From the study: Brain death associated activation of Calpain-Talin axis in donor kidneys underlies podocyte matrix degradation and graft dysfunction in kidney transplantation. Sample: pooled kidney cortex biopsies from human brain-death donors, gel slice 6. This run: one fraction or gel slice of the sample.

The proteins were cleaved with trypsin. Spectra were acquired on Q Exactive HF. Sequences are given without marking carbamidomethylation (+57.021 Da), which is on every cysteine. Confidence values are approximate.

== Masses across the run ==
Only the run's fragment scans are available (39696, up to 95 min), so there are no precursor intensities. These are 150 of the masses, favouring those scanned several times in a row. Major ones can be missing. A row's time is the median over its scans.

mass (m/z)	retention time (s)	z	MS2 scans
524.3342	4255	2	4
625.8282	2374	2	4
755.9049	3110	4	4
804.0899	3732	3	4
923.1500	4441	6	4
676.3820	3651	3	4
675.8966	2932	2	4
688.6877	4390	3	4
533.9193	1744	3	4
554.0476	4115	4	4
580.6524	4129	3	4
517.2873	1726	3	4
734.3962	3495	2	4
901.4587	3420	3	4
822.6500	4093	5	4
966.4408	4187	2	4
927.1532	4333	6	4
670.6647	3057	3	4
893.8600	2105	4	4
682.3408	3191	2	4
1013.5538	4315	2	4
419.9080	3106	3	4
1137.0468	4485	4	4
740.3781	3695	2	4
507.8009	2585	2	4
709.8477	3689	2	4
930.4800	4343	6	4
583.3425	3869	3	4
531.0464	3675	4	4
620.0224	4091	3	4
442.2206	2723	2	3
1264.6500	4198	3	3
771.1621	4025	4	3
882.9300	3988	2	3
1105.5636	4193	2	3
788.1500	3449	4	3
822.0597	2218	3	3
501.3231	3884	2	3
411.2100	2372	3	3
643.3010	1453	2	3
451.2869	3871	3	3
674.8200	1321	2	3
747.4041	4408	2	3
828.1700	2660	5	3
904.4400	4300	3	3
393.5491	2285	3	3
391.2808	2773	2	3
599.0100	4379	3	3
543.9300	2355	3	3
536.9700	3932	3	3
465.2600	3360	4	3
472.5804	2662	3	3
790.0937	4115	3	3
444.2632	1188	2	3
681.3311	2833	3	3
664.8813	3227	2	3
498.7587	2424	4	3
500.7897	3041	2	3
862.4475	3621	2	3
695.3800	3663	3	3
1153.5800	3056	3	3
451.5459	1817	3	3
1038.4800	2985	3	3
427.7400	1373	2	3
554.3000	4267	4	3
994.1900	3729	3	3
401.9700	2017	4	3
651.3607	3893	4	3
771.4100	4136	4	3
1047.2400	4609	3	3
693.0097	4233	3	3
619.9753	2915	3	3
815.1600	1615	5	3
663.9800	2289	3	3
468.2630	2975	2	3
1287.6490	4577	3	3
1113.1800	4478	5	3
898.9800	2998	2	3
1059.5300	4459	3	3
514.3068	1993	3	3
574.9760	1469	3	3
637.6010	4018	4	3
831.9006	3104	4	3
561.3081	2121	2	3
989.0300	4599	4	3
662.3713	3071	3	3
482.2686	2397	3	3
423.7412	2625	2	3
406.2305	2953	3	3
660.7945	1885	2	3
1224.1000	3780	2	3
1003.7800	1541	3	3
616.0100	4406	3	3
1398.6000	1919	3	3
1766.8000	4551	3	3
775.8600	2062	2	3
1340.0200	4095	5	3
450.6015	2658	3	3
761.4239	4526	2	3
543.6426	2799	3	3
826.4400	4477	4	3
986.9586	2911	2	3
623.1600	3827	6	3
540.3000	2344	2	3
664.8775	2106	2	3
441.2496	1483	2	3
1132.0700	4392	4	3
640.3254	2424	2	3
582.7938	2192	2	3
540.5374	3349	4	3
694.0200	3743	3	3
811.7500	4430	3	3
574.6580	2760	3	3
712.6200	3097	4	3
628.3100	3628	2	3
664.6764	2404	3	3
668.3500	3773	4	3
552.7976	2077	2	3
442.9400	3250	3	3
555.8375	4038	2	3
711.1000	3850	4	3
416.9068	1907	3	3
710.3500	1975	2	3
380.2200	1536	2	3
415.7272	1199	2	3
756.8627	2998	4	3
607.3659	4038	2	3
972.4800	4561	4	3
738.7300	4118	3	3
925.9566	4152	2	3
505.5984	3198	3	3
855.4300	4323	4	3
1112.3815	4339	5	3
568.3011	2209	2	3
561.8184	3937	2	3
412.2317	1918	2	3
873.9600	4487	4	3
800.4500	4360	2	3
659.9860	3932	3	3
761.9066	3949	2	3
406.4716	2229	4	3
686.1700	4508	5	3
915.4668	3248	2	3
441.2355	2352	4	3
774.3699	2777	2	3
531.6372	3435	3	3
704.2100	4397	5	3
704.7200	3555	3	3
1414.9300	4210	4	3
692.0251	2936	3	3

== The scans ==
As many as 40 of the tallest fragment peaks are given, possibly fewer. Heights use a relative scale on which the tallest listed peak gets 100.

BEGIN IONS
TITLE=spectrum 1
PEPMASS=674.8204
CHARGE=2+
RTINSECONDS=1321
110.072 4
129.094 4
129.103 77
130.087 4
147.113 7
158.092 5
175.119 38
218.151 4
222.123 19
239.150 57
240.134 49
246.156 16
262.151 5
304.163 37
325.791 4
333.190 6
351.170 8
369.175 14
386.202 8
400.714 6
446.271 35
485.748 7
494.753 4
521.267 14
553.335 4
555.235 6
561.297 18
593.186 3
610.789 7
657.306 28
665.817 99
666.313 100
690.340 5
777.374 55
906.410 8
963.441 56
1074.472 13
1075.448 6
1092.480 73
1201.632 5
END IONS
Annotation: 175.119 y1; 262.151 y2; 333.190 y3; 446.271 y4; 561.297 y5; 690.340 y6; 777.374 y7; 906.410 y8; 963.441 y9; 1092.480 y10; 610.789 y11^2+; 386.202 b3; 158.092 y1-NH3; 1074.472 y10-H2O; 1075.448 y10-NH3; 239.150 b2-H2O; 240.134 b2-NH3; 369.175 b3-NH3; 555.235 b5-NH3; 665.817 precursor-H2O^2+; 666.313 precursor-NH3^2+
What it could be:
* QKEGESEDLASR [very strong]
Source protein: Golgin subfamily A member 2 (GOLGA2, Q08379)

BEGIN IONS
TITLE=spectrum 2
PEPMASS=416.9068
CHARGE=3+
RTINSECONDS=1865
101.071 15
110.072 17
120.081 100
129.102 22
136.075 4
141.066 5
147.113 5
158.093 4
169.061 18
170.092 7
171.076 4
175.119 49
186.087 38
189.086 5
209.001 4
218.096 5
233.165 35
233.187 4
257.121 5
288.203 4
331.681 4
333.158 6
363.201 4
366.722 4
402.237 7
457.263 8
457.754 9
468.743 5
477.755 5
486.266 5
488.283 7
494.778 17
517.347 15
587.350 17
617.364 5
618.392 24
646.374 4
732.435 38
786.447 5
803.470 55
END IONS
Annotation: 175.119 y1; 517.347 y4; 618.392 y5; 732.435 y6; 366.722 y6^2+; 803.470 y7; 402.237 y7^2+; 494.778 y9^2+; 158.093 y1-NH3; 786.447 y7-NH3; 457.263 y8-H2O^2+; 457.754 y8-NH3^2+; 486.266 y9-NH3^2+; 233.165 a2; 186.087 int. GQ; 257.121 int. GQA; 333.158 int. FGQ; 101.071 imm. Q; 120.081 imm. F
What it could be:
* IFGQANTTLKR [very strong]
Source protein: Long-chain-fatty-acid--CoA ligase 1 (ACSL1, P33121)

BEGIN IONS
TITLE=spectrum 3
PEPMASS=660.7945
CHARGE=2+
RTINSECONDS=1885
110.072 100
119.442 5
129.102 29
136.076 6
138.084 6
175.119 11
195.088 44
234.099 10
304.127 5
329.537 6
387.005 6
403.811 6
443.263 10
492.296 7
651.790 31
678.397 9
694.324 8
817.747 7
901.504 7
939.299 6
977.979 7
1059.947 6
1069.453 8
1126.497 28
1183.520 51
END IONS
Annotation: 175.119 y1; 694.324 y8; 1126.497 y14; 1183.520 y15; 195.088 b2; 234.099 b3-H2O; 651.790 precursor-H2O^2+; 110.072 imm. H
What it could be:
* HGGGGGGFGGGGFGSR [strong]
Source protein: Keratin, type II cytoskeletal 2 epidermal (KRT2, P35908) (or a close relative), a common contaminant

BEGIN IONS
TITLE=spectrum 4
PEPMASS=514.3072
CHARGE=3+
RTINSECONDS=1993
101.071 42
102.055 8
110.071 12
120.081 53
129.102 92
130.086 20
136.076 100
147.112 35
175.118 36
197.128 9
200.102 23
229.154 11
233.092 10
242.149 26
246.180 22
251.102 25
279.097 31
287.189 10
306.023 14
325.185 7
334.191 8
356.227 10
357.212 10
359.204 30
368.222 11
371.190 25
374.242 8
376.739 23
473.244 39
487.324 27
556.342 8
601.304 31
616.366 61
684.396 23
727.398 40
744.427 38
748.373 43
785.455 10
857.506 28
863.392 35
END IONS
Annotation: 147.112 y1; 246.180 y2; 374.242 y3; 487.324 y4; 616.366 y5; 744.427 y6; 857.506 y7; 129.102 b2^2+; 556.342 b5; 684.396 b6; 130.086 y1-NH3; 229.154 y2-NH3; 356.227 y3-H2O; 357.212 y3-NH3; 727.398 y6-NH3; 334.191 b6-NH3^2+; 371.190 int. LQE; 101.071 imm. Q; 102.055 imm. E
What it could be:
* KKVEAQLQELQVK [very strong]
Source protein: Myosin-9 (MYH9, P35579)

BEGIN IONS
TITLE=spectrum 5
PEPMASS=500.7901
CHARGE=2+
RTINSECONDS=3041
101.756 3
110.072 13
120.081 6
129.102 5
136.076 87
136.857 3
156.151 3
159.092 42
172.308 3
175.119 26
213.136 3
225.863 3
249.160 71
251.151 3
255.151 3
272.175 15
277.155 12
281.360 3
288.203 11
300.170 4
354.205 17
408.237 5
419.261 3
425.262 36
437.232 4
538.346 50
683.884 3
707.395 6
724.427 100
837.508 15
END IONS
Annotation: 175.119 y1; 288.203 y2; 425.262 y3; 538.346 y4; 724.427 y5; 837.508 y6; 419.261 y6^2+; 277.155 b2; 408.237 y3-NH3; 707.395 y5-NH3; 354.205 y5-NH3^2+; 249.160 a2; 251.151 int. LH; 272.175 int. LW-CO; 300.170 int. LW; 437.232 int. WLH; 110.072 imm. H; 136.076 imm. Y; 159.092 imm. W
What it could be:
* YLWLHLR [very strong]
Source protein: Glutamyl aminopeptidase (ENPEP, Q07075)

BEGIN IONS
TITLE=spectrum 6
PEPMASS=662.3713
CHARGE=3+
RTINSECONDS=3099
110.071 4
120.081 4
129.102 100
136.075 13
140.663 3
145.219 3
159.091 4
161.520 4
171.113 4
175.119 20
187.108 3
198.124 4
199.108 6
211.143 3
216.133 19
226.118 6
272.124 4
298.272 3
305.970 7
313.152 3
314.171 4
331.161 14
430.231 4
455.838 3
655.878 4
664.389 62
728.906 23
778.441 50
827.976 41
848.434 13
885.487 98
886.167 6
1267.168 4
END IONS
Annotation: 175.119 y1; 848.434 y6; 664.389 y10^2+; 728.906 y11^2+; 778.441 y12^2+; 827.976 y13^2+; 885.487 y14^2+; 216.133 b2; 331.161 b3; 430.231 b4; 655.878 y10-NH3^2+; 198.124 b2-H2O; 199.108 b2-NH3; 313.152 b3-H2O; 211.143 int. PL; 226.118 int. PQ; 314.171 int. DVV; 136.075 imm. Y; 159.091 imm. W
What it could be:
* SKDVVEPLLRPQWYVR [strong]
Source protein: Valine--tRNA ligase (VARS1, P26640)

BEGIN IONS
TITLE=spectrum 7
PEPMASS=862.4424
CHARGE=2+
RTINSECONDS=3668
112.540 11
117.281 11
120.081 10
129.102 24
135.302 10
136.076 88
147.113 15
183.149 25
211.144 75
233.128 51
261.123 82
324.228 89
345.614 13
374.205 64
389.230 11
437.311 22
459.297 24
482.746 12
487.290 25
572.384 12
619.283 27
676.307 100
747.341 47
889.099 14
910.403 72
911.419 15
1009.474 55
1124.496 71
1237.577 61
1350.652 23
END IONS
Annotation: 147.113 y1; 619.283 y5; 676.307 y6; 747.341 y7; 910.403 y8; 1009.474 y9; 1124.496 y10; 1237.577 y11; 1350.652 y12; 261.123 b2; 374.205 b3; 487.290 b4; 129.102 y1-H2O; 233.128 a2; 459.297 a4; 183.149 int. PL-CO; 211.144 int. PL; 324.228 int. PLL; 437.311 int. PLLL; 136.076 imm. Y
What it could be:
* YPLLLDVYAGPCSQK [very strong]
Source protein: Dipeptidyl peptidase 4 (DPP4, P27487)

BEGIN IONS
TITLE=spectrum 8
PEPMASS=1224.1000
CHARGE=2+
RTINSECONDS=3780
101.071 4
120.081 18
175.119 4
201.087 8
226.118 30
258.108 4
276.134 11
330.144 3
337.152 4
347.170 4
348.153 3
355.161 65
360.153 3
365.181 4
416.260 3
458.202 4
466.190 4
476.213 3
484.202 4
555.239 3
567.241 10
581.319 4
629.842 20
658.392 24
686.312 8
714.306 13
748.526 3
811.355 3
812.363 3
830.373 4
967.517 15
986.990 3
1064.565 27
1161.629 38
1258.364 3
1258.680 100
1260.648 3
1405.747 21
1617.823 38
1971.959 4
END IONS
Annotation: 175.119 y1; 416.260 y3; 658.392 y5; 967.517 y8; 1064.565 y9; 1161.629 y10; 581.319 y10^2+; 1258.680 y11; 629.842 y11^2+; 1405.747 y12; 1617.823 y14; 1971.959 y17; 201.087 b2; 348.153 b3; 476.213 b4; 830.373 b7; 330.144 b3-H2O; 458.202 b4-H2O; 812.363 b7-H2O; 226.118 int. QP; 258.108 int. QE; 276.134 int. FQ; 337.152 int. PQE-H2O; 347.170 int. AFQ; 355.161 int. PQE; 360.153 int. PDF; 567.241 int. PQEPD; 714.306 int. PQEPDF; 101.071 imm. Q; 120.081 imm. F
What it could be:
* EAFQPQEPDFPPPPPDLEQLR [very strong]
Source protein: Vinculin (VCL, P18206)

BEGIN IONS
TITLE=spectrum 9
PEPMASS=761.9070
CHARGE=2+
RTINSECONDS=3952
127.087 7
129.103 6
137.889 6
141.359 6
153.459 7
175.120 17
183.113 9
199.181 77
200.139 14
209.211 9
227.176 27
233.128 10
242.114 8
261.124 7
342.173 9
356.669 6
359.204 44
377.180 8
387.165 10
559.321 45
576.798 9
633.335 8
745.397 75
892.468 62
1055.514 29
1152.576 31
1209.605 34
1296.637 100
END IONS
Annotation: 175.120 y1; 359.204 y3; 559.321 y5; 745.397 y6; 892.468 y7; 1152.576 y9; 576.798 y9^2+; 1209.605 y10; 1296.637 y11; 227.176 b2; 199.181 a2; 233.128 int. PY-CO; 242.114 int. SGP; 261.124 int. PY
What it could be:
* LLSGPYFWSLPSR [very strong]
Source protein: Basement membrane-specific heparan sulfate proteoglycan core protein (HSPG2, P98160)

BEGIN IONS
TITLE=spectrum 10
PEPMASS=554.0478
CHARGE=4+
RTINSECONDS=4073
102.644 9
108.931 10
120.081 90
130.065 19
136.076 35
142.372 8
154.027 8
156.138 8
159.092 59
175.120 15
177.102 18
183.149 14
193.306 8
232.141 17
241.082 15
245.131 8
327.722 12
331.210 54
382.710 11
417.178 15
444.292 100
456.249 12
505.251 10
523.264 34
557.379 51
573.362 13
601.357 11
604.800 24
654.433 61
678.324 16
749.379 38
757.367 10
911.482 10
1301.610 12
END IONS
Annotation: 175.120 y1; 232.141 y2; 331.210 y3; 444.292 y4; 557.379 y5; 654.433 y6; 327.722 y6^2+; 241.082 b2-H2O; 523.264 b9-H2O^2+; 604.800 b10-H2O^2+; 245.131 int. FP; 601.357 int. PIRPH; 120.081 imm. F; 136.076 imm. Y; 159.092 imm. W
What it could be:
* EEGFPIRPHYFWPLLVGR [strong]
Source protein: Leucine-rich PPR motif-containing protein, mitochondrial (LRPPRC, P42704)

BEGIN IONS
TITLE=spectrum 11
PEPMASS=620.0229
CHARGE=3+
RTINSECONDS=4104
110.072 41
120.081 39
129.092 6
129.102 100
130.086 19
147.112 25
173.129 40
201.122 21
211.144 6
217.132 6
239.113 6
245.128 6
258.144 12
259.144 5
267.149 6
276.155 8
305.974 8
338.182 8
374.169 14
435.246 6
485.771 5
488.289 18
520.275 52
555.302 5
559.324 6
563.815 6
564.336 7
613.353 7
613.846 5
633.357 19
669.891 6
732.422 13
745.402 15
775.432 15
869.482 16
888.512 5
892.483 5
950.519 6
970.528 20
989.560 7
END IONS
Annotation: 147.112 y1; 276.155 y2; 520.275 y4; 633.357 y5; 732.422 y6; 869.482 y7; 435.246 y7^2+; 970.528 y8; 485.771 y8^2+; 775.432 b7; 888.512 b8; 989.560 b9; 563.815 b10^2+; 613.353 b11^2+; 669.891 b12^2+; 129.102 y1-H2O; 130.086 y1-NH3; 258.144 y2-H2O; 259.144 b2-NH3; 555.302 b10-NH3^2+; 173.129 int. SL-CO; 201.122 int. SL; 211.144 int. LP; 217.132 int. PF-CO; 239.113 int. TH; 245.128 int. PF; 338.182 int. THV; 374.169 int. PFE; 110.072 imm. H; 120.081 imm. F
What it could be:
* KFSLDALITHVLPFEK [very strong]
Source protein: All-trans-retinol dehydrogenase [NAD(+)] ADH1B (ADH1B, P00325) (or a close relative)

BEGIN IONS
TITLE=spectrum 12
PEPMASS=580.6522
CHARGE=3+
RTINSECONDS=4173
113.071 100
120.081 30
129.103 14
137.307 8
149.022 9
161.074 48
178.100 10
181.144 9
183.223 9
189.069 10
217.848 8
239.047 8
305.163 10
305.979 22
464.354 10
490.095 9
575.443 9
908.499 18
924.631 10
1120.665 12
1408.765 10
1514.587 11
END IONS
Annotation: 908.499 y7; 1120.665 y9; 189.069 b2; 129.103 y1-H2O; 161.074 a2; 120.081 imm. F
What it could be:
* GMGGAFVLVLYDEIKK [very weak]
* GMGGAFVLVLYDELKK [very weak]
Leucine and isoleucine cannot be told apart here.
Source protein: ADP/ATP translocase 2 (SLC25A5, P05141) (or a close relative), if the peptide is right

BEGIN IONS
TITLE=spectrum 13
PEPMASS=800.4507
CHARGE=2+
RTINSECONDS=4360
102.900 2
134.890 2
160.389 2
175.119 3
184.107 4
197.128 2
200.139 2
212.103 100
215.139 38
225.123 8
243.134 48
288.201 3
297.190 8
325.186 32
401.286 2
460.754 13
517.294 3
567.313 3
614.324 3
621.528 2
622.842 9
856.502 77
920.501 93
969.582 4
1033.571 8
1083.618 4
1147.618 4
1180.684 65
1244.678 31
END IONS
Annotation: 175.119 y1; 288.201 y2; 401.286 y3; 920.501 y7; 460.754 y7^2+; 1033.571 y8; 517.294 y8^2+; 1147.618 y9; 1244.678 y10; 622.842 y10^2+; 243.134 b2; 567.313 b5; 856.502 y7-CH4SO; 969.582 y8-CH4SO; 1180.684 y10-CH4SO; 614.324 y10-NH3^2+; 225.123 b2-H2O; 215.139 a2; 184.107 int. PN-CO; 212.103 int. PN; 325.186 int. IPN
What it could be:
* ELIPNIPFQM[Oxidation]LLR [very strong]
Source protein: Pyruvate carboxylase, mitochondrial (PC, P11498)

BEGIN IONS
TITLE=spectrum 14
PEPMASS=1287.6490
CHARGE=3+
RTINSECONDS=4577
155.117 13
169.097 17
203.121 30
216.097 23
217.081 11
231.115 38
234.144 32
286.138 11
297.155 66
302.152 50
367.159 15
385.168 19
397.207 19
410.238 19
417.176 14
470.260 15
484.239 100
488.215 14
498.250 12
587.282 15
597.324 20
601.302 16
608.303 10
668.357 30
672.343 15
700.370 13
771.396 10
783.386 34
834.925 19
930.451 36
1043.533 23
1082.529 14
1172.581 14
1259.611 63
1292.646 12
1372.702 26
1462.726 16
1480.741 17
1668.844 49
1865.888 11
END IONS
Annotation: 234.144 y2; 397.207 y3; 484.239 y4; 597.324 y5; 668.357 y6; 783.386 y7; 930.451 y8; 1043.533 y9; 1172.581 y10; 1259.611 y11; 1372.702 y12; 1668.844 y15; 834.925 y15^2+; 231.115 b2; 302.152 b3; 587.282 b6; 700.370 b7; 1082.529 b11; 1480.741 b15; 1462.726 b15-H2O; 203.121 a2; 169.097 int. PA; 216.097 int. NT; 217.081 int. SE; 286.138 int. AVD; 297.155 int. PAQ; 385.168 int. PASE; 410.238 int. PAQI; 417.176 int. MAVD
What it could be:
* VMAVDALASSHPLSTPASEINTPAQISELFDAISYSK [very strong]
Source protein: Aminopeptidase N (ANPEP, P15144)

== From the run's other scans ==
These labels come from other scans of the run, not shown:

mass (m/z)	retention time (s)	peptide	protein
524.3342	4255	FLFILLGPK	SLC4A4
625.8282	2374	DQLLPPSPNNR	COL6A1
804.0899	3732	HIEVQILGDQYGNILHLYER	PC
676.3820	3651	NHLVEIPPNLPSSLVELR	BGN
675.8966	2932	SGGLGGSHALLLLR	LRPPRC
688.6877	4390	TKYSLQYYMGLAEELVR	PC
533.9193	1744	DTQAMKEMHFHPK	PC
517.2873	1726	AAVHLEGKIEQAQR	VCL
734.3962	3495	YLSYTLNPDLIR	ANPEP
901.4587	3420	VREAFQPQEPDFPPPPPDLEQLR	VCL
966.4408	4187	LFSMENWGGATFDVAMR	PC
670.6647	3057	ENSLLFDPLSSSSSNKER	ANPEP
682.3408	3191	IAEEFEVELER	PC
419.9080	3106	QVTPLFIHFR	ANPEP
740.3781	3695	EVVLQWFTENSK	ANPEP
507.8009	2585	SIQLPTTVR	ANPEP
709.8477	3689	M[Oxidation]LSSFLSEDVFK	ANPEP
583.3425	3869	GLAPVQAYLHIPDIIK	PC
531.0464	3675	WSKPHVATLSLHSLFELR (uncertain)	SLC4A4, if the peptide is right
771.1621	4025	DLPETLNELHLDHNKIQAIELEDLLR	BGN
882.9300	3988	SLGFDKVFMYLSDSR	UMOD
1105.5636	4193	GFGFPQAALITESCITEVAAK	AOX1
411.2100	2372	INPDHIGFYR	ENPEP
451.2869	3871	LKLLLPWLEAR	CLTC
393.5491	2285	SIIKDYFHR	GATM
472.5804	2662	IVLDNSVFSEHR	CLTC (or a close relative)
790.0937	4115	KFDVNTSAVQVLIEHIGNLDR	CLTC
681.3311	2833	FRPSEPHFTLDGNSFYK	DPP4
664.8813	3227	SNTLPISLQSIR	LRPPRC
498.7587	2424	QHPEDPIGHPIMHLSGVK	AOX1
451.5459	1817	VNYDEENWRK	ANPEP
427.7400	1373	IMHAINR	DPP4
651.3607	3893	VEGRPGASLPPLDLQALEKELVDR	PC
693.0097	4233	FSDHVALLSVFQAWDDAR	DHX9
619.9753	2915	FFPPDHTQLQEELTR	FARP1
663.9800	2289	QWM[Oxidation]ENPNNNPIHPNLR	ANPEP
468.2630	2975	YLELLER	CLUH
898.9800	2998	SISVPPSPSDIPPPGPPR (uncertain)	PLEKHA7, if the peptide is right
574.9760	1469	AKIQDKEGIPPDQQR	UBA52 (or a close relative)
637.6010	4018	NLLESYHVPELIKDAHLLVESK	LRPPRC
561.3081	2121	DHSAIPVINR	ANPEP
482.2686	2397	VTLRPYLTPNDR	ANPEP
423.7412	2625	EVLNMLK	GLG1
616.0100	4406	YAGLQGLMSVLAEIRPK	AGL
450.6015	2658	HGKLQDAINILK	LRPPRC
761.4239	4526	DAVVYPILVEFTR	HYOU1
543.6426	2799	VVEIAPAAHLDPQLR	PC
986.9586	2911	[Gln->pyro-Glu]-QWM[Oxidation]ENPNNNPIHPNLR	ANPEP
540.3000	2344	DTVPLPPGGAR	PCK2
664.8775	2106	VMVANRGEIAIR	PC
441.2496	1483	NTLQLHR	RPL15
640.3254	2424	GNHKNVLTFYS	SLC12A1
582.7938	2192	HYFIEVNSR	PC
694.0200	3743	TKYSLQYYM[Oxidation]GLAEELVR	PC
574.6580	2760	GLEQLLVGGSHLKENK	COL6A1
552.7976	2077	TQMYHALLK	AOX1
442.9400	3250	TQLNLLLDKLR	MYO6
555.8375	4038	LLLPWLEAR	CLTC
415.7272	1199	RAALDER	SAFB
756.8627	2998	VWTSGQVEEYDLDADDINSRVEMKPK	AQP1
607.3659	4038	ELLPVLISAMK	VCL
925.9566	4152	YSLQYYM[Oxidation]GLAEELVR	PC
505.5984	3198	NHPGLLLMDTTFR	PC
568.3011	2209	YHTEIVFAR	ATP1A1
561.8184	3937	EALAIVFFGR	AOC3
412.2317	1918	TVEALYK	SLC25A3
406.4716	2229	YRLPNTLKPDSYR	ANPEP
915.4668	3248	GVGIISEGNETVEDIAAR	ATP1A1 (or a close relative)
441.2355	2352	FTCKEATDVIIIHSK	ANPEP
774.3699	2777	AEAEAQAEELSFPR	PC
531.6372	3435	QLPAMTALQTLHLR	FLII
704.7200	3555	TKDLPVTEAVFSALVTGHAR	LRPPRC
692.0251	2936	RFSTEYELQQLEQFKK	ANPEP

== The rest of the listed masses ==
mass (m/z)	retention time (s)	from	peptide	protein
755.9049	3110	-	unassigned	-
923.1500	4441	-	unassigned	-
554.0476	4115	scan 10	EEGFPIRPHYFWPLLVGR	LRPPRC
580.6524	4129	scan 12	GMGGAFVLVLYDEIKK (only a guess)	SLC25A5 (or a close relative), if the peptide is right
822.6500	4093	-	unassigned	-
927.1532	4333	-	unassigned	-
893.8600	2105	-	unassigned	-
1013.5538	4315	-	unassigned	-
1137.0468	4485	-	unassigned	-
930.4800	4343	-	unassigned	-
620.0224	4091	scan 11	KFSLDALITHVLPFEK	ADH1B (or a close relative)
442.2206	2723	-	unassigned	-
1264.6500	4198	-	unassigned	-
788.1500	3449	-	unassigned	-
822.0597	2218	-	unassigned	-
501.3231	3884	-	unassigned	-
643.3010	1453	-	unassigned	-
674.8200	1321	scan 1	QKEGESEDLASR	GOLGA2
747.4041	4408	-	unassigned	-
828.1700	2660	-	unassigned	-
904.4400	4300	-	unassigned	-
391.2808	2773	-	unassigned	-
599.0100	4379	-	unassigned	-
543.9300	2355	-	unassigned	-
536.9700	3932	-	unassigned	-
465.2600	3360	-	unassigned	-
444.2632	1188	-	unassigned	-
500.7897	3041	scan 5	YLWLHLR	ENPEP
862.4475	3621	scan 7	YPLLLDVYAGPCSQK	DPP4
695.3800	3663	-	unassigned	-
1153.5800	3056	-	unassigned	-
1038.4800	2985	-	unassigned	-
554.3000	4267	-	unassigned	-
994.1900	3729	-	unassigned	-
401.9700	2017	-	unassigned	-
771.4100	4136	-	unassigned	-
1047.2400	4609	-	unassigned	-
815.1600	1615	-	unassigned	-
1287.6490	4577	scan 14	VMAVDALASSHPLSTPASEINTPAQISELFDAISYSK	ANPEP
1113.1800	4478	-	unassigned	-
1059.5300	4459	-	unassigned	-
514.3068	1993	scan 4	KKVEAQLQELQVK	MYH9
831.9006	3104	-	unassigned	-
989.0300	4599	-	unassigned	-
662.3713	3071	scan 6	SKDVVEPLLRPQWYVR	VARS1
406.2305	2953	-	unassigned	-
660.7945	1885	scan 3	HGGGGGGFGGGGFGSR	KRT2 (or a close relative), a contaminant
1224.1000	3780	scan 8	EAFQPQEPDFPPPPPDLEQLR	VCL
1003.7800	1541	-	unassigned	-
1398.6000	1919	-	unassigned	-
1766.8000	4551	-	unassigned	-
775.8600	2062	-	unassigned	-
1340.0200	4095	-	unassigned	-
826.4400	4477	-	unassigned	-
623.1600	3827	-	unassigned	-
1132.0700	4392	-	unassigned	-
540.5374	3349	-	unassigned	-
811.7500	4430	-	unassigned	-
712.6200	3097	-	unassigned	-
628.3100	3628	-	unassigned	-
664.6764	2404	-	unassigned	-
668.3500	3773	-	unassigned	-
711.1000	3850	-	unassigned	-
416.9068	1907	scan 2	IFGQANTTLKR	ACSL1
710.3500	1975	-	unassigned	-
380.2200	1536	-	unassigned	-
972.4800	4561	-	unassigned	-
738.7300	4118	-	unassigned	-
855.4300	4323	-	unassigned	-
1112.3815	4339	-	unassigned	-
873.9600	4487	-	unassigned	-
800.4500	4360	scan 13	ELIPNIPFQM[Oxidation]LLR	PC
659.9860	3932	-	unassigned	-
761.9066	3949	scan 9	LLSGPYFWSLPSR	HSPG2
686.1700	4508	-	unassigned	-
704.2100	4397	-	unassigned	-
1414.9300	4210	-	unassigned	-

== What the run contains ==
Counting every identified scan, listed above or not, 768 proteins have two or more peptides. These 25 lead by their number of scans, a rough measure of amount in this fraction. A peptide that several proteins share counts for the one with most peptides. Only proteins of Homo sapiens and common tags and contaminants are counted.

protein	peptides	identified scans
Aminopeptidase N (ANPEP, P15144)	71	275
Pyruvate carboxylase, mitochondrial (PC, P11498)	98	257
Vinculin (VCL, P18206)	118	207
Leucine-rich PPR motif-containing protein, mitochondrial (LRPPRC, P42704)	95	171
Clathrin heavy chain 1 (CLTC, Q00610)	86	155
Unconventional myosin-VI (MYO6, Q9UM54)	90	137
Myosin-9 (MYH9, P35579)	92	122
Aldehyde oxidase (AOX1, Q06278)	74	116
Sodium/potassium-transporting ATPase subunit alpha-1 (ATP1A1, P05023)	60	88
Collagen alpha-3(VI) chain (COL6A3, P12111)	72	86
ATP-dependent RNA helicase A (DHX9, Q08211)	60	83
Kinectin (KTN1, Q86UP2)	68	81
Spectrin alpha chain, non-erythrocytic 1 (SPTAN1, Q13813)	70	80
Talin-1 (TLN1, Q9Y490)	69	79
Valine--tRNA ligase (VARS1, P26640)	59	75
Dynactin subunit 1 (DCTN1, Q14203)	62	74
Cullin-associated NEDD8-dissociated protein 1 (CAND1, Q86VP6)	54	74
Hypoxia up-regulated protein 1 (HYOU1, Q9Y4L1)	46	71
Eukaryotic translation initiation factor 3 subunit A (EIF3A, Q14152)	62	69
Microtubule-associated protein 4 (MAP4, P27816)	53	69
Basement membrane-specific heparan sulfate proteoglycan core protein (HSPG2, P98160)	50	69
Coatomer subunit alpha (COPA, P53621)	49	65
Dipeptidyl peptidase 4 (DPP4, P27487)	38	62
Splicing factor 3B subunit 1 (SF3B1, O75533)	47	61
Collagen alpha-1(VI) chain (COL6A1, P12109)	37	61